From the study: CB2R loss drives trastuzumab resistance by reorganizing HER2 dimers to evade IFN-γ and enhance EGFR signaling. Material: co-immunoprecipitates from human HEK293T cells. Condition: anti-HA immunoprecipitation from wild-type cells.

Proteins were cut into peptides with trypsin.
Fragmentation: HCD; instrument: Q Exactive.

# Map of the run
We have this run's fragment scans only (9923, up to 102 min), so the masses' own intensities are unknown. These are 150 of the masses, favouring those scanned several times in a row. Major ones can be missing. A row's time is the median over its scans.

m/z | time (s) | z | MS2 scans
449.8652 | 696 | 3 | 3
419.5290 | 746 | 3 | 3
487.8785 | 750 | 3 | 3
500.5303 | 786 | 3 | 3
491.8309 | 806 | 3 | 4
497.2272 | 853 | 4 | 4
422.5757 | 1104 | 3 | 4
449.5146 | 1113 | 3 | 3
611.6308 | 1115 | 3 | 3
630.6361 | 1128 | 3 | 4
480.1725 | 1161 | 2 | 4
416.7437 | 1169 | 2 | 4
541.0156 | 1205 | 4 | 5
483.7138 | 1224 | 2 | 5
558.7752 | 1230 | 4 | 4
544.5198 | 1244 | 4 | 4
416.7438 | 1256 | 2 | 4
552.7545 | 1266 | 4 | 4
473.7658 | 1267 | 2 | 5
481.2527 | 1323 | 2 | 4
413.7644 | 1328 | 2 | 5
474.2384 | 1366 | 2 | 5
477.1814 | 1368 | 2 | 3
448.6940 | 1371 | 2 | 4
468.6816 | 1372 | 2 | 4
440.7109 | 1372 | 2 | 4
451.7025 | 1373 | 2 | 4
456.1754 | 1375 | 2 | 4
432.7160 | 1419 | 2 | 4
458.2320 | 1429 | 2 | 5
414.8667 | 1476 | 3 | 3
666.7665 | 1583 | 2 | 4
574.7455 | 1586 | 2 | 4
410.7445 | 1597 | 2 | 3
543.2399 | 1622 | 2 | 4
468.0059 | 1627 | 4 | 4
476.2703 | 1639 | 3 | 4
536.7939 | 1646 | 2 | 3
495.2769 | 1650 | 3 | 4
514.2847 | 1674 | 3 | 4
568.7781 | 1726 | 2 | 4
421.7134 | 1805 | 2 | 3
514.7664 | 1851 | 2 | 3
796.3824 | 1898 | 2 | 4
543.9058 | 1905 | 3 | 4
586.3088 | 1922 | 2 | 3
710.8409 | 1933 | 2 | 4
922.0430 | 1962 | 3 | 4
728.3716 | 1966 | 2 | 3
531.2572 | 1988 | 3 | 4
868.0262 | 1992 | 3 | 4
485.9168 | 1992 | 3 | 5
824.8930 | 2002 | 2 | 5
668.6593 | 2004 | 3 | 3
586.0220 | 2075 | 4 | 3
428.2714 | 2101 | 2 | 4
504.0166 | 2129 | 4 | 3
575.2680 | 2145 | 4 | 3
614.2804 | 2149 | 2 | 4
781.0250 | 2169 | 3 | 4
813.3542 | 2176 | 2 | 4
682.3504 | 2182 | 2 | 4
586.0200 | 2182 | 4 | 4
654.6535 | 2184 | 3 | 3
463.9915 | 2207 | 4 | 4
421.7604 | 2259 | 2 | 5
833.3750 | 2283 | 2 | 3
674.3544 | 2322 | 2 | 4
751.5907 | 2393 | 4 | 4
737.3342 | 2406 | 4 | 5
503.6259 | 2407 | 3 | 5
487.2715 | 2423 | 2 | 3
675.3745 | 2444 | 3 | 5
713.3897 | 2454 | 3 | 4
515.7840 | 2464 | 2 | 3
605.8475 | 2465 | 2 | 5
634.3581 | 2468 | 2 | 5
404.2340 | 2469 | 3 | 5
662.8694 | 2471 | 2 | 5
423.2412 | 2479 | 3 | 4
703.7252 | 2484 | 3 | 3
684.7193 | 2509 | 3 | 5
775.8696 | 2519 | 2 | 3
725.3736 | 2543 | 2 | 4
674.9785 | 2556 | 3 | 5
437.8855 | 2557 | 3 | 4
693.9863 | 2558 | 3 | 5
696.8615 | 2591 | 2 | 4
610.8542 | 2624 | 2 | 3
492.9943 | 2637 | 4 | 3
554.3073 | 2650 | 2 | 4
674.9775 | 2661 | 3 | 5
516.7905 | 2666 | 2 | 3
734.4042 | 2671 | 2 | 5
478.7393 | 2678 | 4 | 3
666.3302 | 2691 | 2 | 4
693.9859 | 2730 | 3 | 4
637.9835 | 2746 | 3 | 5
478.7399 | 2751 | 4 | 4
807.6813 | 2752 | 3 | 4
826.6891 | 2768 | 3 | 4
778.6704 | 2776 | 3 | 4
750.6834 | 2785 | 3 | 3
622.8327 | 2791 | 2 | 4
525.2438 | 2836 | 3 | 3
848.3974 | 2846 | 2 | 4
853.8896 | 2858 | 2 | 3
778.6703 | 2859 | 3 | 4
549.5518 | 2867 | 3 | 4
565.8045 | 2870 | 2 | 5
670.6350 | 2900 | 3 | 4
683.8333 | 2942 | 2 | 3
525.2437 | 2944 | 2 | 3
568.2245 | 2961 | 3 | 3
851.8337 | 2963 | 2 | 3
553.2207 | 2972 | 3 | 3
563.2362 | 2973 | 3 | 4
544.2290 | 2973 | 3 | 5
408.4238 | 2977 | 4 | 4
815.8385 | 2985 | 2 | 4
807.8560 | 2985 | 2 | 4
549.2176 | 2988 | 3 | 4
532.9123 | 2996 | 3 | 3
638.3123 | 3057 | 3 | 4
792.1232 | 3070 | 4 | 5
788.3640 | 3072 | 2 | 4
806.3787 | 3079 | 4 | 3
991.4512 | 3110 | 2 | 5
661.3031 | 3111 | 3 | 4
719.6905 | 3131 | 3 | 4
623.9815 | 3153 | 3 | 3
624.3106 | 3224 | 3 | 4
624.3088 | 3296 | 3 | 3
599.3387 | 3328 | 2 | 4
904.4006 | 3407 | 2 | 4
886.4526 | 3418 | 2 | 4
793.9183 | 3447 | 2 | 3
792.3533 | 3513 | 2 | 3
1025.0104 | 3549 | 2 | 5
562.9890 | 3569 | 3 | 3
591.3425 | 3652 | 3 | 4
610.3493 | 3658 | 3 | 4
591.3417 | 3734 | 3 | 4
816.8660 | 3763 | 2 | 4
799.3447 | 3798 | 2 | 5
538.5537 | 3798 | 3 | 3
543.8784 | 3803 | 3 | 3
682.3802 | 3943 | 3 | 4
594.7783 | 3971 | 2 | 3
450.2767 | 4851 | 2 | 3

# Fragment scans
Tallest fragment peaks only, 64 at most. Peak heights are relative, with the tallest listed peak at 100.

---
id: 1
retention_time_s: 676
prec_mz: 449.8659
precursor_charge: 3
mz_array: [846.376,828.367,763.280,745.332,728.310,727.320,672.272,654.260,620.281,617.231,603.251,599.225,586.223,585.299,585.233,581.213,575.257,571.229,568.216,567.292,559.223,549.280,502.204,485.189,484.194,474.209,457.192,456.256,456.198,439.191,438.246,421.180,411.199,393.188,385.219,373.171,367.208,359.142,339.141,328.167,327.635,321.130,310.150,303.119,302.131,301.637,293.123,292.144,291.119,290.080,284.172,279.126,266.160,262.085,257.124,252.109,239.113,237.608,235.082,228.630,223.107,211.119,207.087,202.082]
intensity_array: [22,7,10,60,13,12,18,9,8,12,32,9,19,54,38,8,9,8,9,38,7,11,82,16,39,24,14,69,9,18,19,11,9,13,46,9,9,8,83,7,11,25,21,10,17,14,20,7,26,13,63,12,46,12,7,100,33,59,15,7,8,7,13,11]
Annotation: y2 284.172; y3 385.219; y4 456.256; y4++ 228.630; y5 585.299; y6 745.332; y6++ 373.171; y7 846.376; b2 252.109; b3 339.141; b4 502.204; b5 603.251; b5++ 302.131; b6 763.280; y2-H2O 266.160; y3-H2O 367.208; y4-H2O 438.246; y5-H2O 567.292; y6-H2O 727.320; y7-H2O 828.367; b2-NH3 235.082; b3-H2O 321.130; b4-H2O 484.194; b5-NH3 586.223; b5-H2O++ 293.123; a4 474.209; a5 575.257; NS internal 202.082; TH-CO internal 211.119; TH internal 239.113; TC(cam) internal 262.085; C(cam)E internal 290.080; ATH internal 310.150; EATH internal 439.191
Proposed sequence: HNSYTC(cam)EATHK - almost certain, 99%

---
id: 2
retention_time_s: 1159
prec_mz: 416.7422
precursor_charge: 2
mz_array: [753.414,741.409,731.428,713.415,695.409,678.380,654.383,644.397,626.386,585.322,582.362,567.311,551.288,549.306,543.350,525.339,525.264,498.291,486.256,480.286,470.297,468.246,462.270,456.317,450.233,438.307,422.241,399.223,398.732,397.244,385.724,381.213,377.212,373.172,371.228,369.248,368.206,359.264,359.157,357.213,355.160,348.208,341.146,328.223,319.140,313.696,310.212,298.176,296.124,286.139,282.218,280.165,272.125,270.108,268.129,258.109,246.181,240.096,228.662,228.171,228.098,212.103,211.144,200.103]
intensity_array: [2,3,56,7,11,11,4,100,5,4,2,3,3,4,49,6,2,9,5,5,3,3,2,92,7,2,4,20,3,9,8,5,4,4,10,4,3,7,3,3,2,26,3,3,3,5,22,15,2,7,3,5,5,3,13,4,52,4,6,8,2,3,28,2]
Annotation: y2 246.181; y3 359.264; y4 456.317; y4++ 228.662; y5 543.350; y6 644.397; y7 731.428; y2-H2O 228.171; y4-H2O 438.307; y5-H2O 525.339; y6-H2O 626.386; y6-H2O++ 313.696; y7-H2O 713.415; y7-H2O++ 357.213; b3-H2O 272.125; b4-H2O 359.157; PI internal 211.144; TSP-H2O internal 268.129; SPI-H2O internal 280.165; TSP internal 286.139; SPI internal 298.176; PIV internal 310.212; STSP internal 373.172; SPIV internal 397.244; TSPI internal 399.223
Proposed sequence: TSTSPIVK - almost certain, 99%

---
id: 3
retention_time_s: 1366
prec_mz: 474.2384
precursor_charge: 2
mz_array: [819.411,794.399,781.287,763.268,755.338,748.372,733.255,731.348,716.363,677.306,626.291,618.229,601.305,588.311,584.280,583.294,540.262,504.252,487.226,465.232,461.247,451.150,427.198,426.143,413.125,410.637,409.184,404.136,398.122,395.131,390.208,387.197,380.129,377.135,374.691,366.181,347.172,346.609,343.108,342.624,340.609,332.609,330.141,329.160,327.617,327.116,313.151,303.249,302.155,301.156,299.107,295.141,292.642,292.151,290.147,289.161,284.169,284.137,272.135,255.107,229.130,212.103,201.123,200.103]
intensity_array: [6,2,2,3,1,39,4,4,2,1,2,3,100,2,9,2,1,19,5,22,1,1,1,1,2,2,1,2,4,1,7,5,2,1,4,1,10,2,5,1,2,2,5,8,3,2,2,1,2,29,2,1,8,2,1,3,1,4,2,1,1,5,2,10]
Annotation: y2 289.161; y3 390.208; y4 504.252; y5 601.305; y5++ 301.156; y6 748.372; y6++ 374.691; y7 819.411; b2 200.103; b3 347.172; y2-NH3 272.135; y4-NH3 487.226; y5-H2O 583.294; y5-NH3 584.280; y5-H2O++ 292.151; y5-NH3++ 292.642; y6-NH3 731.348; y6-NH3++ 366.181; b3-H2O 329.160; b3-NH3 330.141; b4-NH3 427.198; parent-H2O++ 465.232; PN internal 212.103; PNT-H2O internal 295.141; PNT internal 313.151
Proposed sequence: QAFPNTNR - almost certain, 99%

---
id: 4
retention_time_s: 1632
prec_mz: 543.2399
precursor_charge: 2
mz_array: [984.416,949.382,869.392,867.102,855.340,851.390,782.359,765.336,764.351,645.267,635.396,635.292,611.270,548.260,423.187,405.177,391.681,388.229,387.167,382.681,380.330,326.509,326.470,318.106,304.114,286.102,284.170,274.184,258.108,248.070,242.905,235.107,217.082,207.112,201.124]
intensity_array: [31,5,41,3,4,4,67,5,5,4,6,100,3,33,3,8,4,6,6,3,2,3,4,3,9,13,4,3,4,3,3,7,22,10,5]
Annotation: y2 274.184; y3 388.229; y4 548.260; y5 635.292; y6 782.359; y6++ 391.681; y7 869.392; y8 984.416; b2 217.082; b3 304.114; y6-H2O 764.351; y6-NH3 765.336; y6-H2O++ 382.681; b3-H2O 286.102; SF-CO internal 207.112; SF internal 235.107; SC(cam) internal 248.070
Proposed sequence: TDSFSC(cam)NVR - almost certain, 99%

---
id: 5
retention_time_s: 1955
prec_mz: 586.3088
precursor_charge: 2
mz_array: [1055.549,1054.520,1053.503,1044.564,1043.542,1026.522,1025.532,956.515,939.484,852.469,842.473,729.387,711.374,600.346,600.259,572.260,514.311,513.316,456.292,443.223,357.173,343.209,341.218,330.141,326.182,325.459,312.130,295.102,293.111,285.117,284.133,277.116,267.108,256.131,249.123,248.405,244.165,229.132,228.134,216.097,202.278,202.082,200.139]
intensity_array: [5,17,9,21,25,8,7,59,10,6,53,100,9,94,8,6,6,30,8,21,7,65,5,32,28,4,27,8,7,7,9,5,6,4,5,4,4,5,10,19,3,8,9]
Annotation: y3 343.209; y4 456.292; y5 513.316; y6 600.346; y7 729.387; y8 842.473; y9 956.515; y10 1043.542; b2 216.097; b3 330.141; b4 443.223; b5 572.260; y2-NH3 229.132; y3-NH3 326.182; y7-H2O 711.374; y9-NH3 939.484; y10-H2O 1025.532; y10-NH3 1026.522; b3-H2O 312.130; NL-CO internal 200.139; SN internal 202.082; NL internal 228.134; NLE internal 357.173
Proposed sequence: (cam)-ASNLESGIPAR - highly likely, 90%

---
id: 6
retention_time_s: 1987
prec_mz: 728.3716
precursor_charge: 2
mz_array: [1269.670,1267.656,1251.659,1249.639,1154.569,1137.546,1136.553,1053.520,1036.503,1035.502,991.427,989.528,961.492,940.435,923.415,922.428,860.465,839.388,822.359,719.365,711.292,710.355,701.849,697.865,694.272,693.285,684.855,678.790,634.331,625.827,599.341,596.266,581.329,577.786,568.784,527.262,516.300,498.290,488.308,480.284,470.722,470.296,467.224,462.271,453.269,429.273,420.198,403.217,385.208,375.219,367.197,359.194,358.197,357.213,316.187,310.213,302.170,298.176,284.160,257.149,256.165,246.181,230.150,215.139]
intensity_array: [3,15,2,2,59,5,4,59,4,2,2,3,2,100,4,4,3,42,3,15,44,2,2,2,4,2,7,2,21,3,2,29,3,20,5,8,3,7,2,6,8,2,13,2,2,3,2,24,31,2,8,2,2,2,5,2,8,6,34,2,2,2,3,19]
Annotation: y3 467.224; y4 596.266; y5 711.292; y6 839.388; y6++ 420.198; y7 940.435; y7++ 470.722; y8 1053.520; y8++ 527.262; y9 1154.569; y9++ 577.786; y10 1267.656; y10++ 634.331; y11++ 684.855; b3 302.170; b4 403.217; b5 516.300; b8 860.465; y5-H2O 693.285; y5-NH3 694.272; y6-NH3 822.359; y7-H2O 922.428; y7-NH3 923.415; y8-H2O 1035.502; y9-H2O 1136.553; y9-NH3 1137.546; y9-H2O++ 568.784; y10-H2O 1249.639; b3-H2O 284.160; b4-H2O 385.208; b5-H2O 498.290; b6-H2O 599.341; a5 488.308; parent-H2O++ 719.365; TL internal 215.139; TK internal 230.150; TLT-H2O internal 298.176; TLT internal 316.187; TLTL internal 429.273
Proposed sequence: STLTLTKDEYER - almost certain, 99%

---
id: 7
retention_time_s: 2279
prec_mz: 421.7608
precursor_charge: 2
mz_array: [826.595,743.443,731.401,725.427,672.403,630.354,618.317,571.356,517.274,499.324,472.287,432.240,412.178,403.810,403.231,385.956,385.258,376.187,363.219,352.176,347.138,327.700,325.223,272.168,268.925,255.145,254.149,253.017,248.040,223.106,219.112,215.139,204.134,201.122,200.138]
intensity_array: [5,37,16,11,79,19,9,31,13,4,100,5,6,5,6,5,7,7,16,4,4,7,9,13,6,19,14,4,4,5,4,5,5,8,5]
Annotation: y2 272.168; y3 385.258; y4 472.287; y6 672.403; y7 743.443; b6 571.356; y2-NH3 255.145; y6-H2O++ 327.700; y7-H2O 725.427; y7-H2O++ 363.219; b3-H2O 254.149; TV internal 201.122
Proposed sequence: VATVSLPR - almost certain, 99%

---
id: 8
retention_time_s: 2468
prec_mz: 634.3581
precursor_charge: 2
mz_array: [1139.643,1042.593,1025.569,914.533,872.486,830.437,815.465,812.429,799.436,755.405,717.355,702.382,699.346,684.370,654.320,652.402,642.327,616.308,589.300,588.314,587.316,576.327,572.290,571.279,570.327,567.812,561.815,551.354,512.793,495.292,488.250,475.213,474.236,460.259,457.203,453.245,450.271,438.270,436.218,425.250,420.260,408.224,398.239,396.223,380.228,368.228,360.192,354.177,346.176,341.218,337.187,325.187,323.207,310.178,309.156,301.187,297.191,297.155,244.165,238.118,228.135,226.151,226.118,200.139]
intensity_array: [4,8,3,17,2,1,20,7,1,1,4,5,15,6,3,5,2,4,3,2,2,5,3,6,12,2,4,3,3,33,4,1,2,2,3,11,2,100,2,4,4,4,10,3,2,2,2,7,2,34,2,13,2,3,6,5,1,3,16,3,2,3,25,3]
Annotation: y2 244.165; y3 341.218; y4 438.270; y5 551.354; y6 652.402; y7 815.465; y8 914.533; y9 1042.593; y10 1139.643; y10++ 570.327; b2 226.118; b3 354.177; b4 453.245; b5 616.308; b6 717.355; b7 830.437; y3-H2O 323.207; y4-H2O 420.260; y9-NH3 1025.569; y9-H2O++ 512.793; y10-NH3++ 561.815; b4-NH3 436.218; b6-H2O 699.346; b7-H2O 812.429; a4 425.250; a5 588.314; QV-CO internal 200.139; QV internal 228.135; PQV internal 325.187; PQVY internal 488.250; PQVYT internal 589.300; PQVYTI internal 702.382
Proposed sequence: (cam)-APQVYTIPPPK - more likely than not, 80%

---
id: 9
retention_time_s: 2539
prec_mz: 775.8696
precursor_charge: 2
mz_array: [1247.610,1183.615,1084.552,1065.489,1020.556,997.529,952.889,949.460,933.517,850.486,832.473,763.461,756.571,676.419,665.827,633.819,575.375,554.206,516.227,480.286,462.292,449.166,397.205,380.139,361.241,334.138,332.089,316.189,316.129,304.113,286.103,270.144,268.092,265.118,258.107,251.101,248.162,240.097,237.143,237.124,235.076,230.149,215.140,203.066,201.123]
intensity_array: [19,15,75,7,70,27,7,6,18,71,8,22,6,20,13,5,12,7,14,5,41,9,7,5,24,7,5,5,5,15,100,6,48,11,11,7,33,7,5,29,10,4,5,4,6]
Annotation: y2 248.162; y3 361.241; y4 462.292; y5 575.375; y6 676.419; y7 763.461; y8 850.486; y9 997.529; y10 1084.552; y11 1247.610; b2 203.066; b3 304.113; b5 554.206; y2-H2O 230.149; y8-H2O 832.473; y9-CH4SO 933.517; y10-CH4SO 1020.556; y11-CH4SO 1183.615; y12-H2O++ 665.827; b3-H2O 286.103; b4-H2O 449.166; TL internal 215.140; SM(ox) internal 235.076; TY-CO internal 237.124; YS internal 251.101; TY internal 265.118; TLT internal 316.189
Proposed sequence: DSTYSM(ox)SSTLTLTK - almost certain, 99%

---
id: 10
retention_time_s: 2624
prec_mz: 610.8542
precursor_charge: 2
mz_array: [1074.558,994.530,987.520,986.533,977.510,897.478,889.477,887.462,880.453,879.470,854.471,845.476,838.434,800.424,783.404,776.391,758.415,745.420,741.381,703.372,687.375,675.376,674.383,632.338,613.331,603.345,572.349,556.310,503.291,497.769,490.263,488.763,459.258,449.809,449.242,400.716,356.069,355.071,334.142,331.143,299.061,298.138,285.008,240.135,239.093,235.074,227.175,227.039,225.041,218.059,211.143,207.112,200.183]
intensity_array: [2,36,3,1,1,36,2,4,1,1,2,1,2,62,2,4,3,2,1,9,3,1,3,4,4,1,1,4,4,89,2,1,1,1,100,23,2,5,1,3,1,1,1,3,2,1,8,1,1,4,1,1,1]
Annotation: y4 503.291; y5 632.338; y6 703.372; y7 800.424; y7++ 400.716; y8 897.478; y8++ 449.242; y9 994.530; y9++ 497.769; b2 227.175; y7-NH3 783.404; y8-H2O 879.470; y8-NH3 880.453; y9-NH3 977.510; y9-H2O++ 488.763; LP internal 211.143; PAE internal 298.138
Proposed sequence: ILPPPAEQLSR - almost certain, 99%

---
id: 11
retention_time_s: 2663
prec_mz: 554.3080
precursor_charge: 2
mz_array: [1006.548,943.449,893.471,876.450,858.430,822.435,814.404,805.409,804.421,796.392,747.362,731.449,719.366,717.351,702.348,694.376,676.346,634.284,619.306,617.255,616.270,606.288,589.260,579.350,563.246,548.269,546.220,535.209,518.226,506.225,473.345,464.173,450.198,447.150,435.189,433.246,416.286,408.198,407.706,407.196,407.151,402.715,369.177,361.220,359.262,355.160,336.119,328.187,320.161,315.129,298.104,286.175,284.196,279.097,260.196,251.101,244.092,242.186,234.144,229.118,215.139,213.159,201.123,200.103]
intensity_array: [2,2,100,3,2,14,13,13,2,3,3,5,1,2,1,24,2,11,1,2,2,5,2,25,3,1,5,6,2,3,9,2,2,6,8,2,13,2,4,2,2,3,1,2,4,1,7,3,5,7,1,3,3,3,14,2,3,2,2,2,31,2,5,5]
Annotation: y2 260.196; y3 359.262; y4 416.286; y5 579.350; y6 694.376; y7 822.435; y8 893.471; y9 1006.548; b2 215.139; b3 286.175; y2-H2O 242.186; y7-H2O 804.421; y7-NH3 805.409; y7-H2O++ 402.715; y8-NH3 876.450; AQ internal 200.103; VL internal 213.159; QD internal 244.092; DY-CO internal 251.101; DY internal 279.097; AQD internal 315.129; YGV internal 320.161; DYG internal 336.119; YGVL internal 433.246; DYGV internal 435.189; QDYG internal 464.173
Proposed sequence: TIAQDYGVLK - almost certain, 99%

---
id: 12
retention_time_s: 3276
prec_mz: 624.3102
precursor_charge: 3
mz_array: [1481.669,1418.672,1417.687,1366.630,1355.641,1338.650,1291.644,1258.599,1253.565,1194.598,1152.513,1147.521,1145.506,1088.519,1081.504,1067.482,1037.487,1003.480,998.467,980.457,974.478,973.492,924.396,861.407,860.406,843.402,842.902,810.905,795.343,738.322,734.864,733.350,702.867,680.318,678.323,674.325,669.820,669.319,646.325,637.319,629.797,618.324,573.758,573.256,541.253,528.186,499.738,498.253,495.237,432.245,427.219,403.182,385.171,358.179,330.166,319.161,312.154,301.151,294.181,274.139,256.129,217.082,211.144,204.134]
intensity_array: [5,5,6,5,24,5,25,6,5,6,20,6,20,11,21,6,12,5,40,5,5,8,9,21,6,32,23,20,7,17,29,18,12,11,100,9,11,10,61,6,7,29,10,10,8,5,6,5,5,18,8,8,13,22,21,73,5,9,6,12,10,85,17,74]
Annotation: y2 204.134; y3 319.161; y4 432.245; y5 618.324; y6 733.350; y7 861.407; y8 998.467; y8++ 499.738; y9 1145.506; y9++ 573.256; y10++ 629.797; y11 1355.641; y11++ 678.323; y12++ 734.864; y14++ 842.902; b3 274.139; b4 403.182; y5-NH3++ 301.151; y7-H2O 843.402; y8-H2O 980.457; y9-CH4SO 1081.504; y9-CH4SO++ 541.253; y11-CH4SO 1291.644; y11-CH4SO++ 646.325; y11-H2O++ 669.319; y12-CH4SO++ 702.867; y14-CH4SO++ 810.905; b3-H2O 256.129; b4-H2O 385.171; b5-H2O 498.253; LP internal 211.144; SE internal 217.082; SEL-H2O internal 312.154; SEL internal 330.166; PIM(ox) internal 358.179; SELP internal 427.219; PIM(ox)H internal 495.237; M(ox)HQD internal 528.186; PIM(ox)HQD internal 738.322; y9++ 13C 573.758; y11-H2O++ 13C 669.820
Proposed sequence: SVSELPIM(ox)HQDWLN(deam)GK - almost certain, 99%

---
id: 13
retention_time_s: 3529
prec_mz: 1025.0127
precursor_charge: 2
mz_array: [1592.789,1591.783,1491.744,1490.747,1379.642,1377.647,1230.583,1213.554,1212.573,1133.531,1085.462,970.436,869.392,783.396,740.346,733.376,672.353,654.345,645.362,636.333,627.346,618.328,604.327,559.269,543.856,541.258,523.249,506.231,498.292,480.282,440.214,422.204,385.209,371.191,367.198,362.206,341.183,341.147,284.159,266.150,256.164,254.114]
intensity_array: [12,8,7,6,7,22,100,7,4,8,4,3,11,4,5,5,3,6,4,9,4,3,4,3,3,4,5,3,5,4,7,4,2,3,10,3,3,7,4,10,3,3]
Annotation: y3 362.206; y5 604.327; y6 733.376; y10 1133.531; y11 1230.583; y12 1377.647; y13 1490.747; y14 1591.783; b6 559.269; b7 672.353; y11-H2O 1212.573; y11-NH3 1213.554; b3-H2O 254.114; b4-H2O 341.147; b5-H2O 440.214; b6-H2O 541.258; b7-H2O 654.345; PSV-H2O internal 266.150; PSV internal 284.159; SPSV internal 371.191; PSVT internal 385.209; PSVTL internal 498.292; PSVTLF internal 645.362; y13 13C 1491.744; y14 13C 1592.789
Proposed sequence: SSPSVTLFPPSSEELETNK - highly likely, 90%

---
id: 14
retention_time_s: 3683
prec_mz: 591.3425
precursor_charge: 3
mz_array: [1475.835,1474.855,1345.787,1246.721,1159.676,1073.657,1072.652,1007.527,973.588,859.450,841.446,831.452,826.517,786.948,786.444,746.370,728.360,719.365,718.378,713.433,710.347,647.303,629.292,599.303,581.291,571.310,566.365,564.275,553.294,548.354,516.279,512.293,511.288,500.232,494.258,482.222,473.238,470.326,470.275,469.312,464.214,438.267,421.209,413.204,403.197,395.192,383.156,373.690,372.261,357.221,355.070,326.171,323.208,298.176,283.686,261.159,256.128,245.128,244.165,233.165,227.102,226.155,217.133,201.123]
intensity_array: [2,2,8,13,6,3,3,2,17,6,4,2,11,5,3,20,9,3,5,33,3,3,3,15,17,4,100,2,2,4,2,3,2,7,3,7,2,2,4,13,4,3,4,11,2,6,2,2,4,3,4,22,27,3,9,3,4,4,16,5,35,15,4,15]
Annotation: y2 244.165; y3 372.261; y4 469.312; y5 566.365; y5++ 283.686; y6 713.433; y6++ 357.221; y7 826.517; y8 973.588; y9 1072.652; y10 1159.676; y11 1246.721; y12 1345.787; y14++ 786.444; b2 201.123; b3 298.176; y2-H2O 226.155; FP-CO internal 217.133; PE internal 227.102; FI-CO internal 233.165; FP internal 245.128; FI internal 261.159; PPK internal 323.208; VPE internal 326.171; PEVS internal 413.204; SSVF internal 421.209; FPPK internal 470.275; PEVSS internal 500.232; PEVSSV internal 599.303; y14++ 13C 786.948; y9 13C 1073.657
Proposed sequence: TVPEVSSVFIFPPKPK - almost certain, 99%

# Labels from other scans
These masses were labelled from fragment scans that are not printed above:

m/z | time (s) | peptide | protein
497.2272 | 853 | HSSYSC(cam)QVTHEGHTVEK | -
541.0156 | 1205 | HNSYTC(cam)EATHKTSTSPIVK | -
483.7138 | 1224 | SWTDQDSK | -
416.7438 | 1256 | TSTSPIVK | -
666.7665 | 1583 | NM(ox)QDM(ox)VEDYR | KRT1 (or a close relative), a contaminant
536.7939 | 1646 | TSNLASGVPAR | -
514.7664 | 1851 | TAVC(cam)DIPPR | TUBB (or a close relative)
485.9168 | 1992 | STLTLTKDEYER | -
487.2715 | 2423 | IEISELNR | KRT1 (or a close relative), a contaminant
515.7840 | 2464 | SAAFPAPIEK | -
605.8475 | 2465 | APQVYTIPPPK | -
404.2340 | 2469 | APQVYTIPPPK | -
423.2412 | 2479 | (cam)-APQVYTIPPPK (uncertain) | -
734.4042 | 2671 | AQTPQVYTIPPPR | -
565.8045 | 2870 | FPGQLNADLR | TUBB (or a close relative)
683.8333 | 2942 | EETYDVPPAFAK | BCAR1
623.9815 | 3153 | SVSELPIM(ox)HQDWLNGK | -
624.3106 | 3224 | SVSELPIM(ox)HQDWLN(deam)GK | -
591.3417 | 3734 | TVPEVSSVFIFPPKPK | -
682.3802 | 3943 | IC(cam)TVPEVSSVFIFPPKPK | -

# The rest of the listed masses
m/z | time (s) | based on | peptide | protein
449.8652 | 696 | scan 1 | HNSYTC(cam)EATHK | -
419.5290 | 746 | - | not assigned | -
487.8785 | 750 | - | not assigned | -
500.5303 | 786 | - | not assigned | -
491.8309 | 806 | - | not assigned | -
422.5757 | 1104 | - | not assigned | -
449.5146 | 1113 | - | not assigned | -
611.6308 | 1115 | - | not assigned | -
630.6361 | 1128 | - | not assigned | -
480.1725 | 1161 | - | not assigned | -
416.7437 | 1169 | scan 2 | TSTSPIVK | -
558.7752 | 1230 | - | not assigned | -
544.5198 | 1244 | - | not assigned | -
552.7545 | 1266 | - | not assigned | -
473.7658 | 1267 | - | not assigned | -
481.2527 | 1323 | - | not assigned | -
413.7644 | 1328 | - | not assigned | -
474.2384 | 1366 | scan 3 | QAFPNTNR | EEF1G
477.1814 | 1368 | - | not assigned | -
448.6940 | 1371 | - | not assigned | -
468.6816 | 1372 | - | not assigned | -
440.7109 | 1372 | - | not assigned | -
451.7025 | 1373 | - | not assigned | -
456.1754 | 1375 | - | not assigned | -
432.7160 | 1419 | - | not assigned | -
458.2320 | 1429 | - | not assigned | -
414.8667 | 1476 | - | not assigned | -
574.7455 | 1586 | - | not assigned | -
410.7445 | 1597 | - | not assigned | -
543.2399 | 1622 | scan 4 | TDSFSC(cam)NVR | -
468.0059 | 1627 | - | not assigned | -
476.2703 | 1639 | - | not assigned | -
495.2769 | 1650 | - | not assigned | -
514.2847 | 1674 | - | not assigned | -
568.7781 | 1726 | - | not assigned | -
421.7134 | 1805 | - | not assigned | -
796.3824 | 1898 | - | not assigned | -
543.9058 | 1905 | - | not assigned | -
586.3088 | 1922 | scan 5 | (cam)-ASNLESGIPAR | -
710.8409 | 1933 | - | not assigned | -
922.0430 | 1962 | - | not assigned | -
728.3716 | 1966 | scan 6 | STLTLTKDEYER | -
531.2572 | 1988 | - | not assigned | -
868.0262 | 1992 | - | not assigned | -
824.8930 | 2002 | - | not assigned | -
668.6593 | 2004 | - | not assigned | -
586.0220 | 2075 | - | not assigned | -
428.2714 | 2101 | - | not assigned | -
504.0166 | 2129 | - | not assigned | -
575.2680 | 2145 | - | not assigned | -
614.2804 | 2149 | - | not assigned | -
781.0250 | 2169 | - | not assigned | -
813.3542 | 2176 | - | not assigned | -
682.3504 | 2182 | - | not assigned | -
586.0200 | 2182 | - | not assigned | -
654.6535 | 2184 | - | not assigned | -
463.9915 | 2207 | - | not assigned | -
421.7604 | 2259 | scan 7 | VATVSLPR | Trypsin (P00761) of Sus scrofa, a contaminant
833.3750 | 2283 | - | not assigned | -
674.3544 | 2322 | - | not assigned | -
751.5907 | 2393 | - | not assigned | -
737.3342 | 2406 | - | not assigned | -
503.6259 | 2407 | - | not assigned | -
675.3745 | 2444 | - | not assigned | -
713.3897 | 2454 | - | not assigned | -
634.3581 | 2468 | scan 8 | (cam)-APQVYTIPPPK (uncertain) | -
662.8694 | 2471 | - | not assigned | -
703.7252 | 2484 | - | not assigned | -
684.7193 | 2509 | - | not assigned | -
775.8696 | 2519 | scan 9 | DSTYSM(ox)SSTLTLTK | -
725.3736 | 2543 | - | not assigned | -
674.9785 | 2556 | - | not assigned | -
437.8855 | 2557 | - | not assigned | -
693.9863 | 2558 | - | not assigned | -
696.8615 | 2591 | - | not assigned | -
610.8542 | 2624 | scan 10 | ILPPPAEQLSR | -
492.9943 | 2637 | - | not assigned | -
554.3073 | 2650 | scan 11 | TIAQDYGVLK | PRDX1
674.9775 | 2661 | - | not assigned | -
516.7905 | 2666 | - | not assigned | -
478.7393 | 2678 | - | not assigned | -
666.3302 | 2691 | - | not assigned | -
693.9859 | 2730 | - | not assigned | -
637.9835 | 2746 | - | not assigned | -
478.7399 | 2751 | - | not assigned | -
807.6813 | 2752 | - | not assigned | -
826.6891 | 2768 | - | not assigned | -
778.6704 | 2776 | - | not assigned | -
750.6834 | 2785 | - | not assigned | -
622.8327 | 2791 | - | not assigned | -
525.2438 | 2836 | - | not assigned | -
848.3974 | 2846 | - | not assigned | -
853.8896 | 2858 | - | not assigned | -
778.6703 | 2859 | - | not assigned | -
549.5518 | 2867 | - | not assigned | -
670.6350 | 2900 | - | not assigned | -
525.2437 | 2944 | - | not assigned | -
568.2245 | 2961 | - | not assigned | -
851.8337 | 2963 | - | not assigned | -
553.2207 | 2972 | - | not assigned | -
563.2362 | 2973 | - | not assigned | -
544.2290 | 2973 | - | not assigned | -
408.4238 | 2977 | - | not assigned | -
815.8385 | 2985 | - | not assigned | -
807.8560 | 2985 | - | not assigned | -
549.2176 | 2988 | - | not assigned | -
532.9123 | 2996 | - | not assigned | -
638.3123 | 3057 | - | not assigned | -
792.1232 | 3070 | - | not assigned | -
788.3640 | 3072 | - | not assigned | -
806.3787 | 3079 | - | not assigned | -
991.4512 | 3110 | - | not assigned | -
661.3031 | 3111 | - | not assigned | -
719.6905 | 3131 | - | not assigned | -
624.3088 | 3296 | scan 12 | SVSELPIM(ox)HQDWLN(deam)GK | -
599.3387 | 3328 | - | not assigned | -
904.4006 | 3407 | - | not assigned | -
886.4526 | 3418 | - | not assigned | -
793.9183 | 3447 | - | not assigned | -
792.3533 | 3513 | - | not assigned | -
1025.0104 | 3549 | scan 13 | SSPSVTLFPPSSEELETNK | -
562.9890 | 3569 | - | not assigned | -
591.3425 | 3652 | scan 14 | TVPEVSSVFIFPPKPK | -
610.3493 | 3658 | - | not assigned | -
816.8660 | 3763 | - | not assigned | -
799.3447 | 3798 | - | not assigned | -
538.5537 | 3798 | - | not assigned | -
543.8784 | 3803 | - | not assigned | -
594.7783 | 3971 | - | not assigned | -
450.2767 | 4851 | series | likely a PEG-type polymer or detergent, in a series with steps of C2H4O | -

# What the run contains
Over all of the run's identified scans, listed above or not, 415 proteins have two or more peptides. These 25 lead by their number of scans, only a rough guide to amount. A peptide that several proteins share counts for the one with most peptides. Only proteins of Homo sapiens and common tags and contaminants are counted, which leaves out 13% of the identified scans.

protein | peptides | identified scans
Keratin, type II cytoskeletal 1 (KRT1, P04264), a common contaminant | 42 | 74
Keratin, type I cytoskeletal 10 (KRT10, P13645), a common contaminant | 32 | 55
Keratin, type I cytoskeletal 9 (KRT9, P35527), a common contaminant | 22 | 44
Keratin, type II cytoskeletal 2 epidermal (KRT2, P35908), a common contaminant | 33 | 40
Heat shock protein HSP 90-beta (HSP90AB1, P08238) | 25 | 39
Tubulin beta chain (TUBB, P07437) | 18 | 36
Albumin (ALB, P02769, Bos taurus), a common contaminant | 24 | 32
Heat shock 70 kDa protein 1A (HSPA1A, P0DMV8) | 17 | 27
Clathrin heavy chain 1 (CLTC, Q00610) | 26 | 26
Probable ATP-dependent RNA helicase DDX41 (DDX41, Q9UJV9) | 21 | 25
Tubulin alpha-1B chain (TUBA1B, P68363) (or a close relative) | 15 | 25
Elongation factor 1-alpha 1 (EEF1A1, P68104) (or a close relative) | 14 | 25
Heat shock cognate 71 kDa protein (HSPA8, P11142) | 16 | 24
DNA-dependent protein kinase catalytic subunit (PRKDC, P78527) | 23 | 23
Elongation factor 2 (EEF2, P13639) | 21 | 23
Peroxiredoxin-1 (PRDX1, Q06830) | 13 | 22
Cytoplasmic dynein 1 heavy chain 1 (DYNC1H1, Q14204) | 21 | 21
Fatty acid synthase (FASN, P49327) | 21 | 21
Breast cancer anti-estrogen resistance protein 1 (BCAR1, P56945) | 16 | 21
L-lactate dehydrogenase B chain (LDHB, P07195) | 12 | 20
Elongation factor 1-gamma (EEF1G, P26641) | 12 | 20
Actin, cytoplasmic 2 (ACTG1, P63261) (or a close relative) | 9 | 18
Pyruvate kinase PKM (PKM, P14618) | 14 | 16
Eukaryotic translation initiation factor 5A-1 (EIF5A, P63241) (or a close relative) | 7 | 16
Heat shock protein HSP 90-alpha (HSP90AA1, P07900) | 13 | 15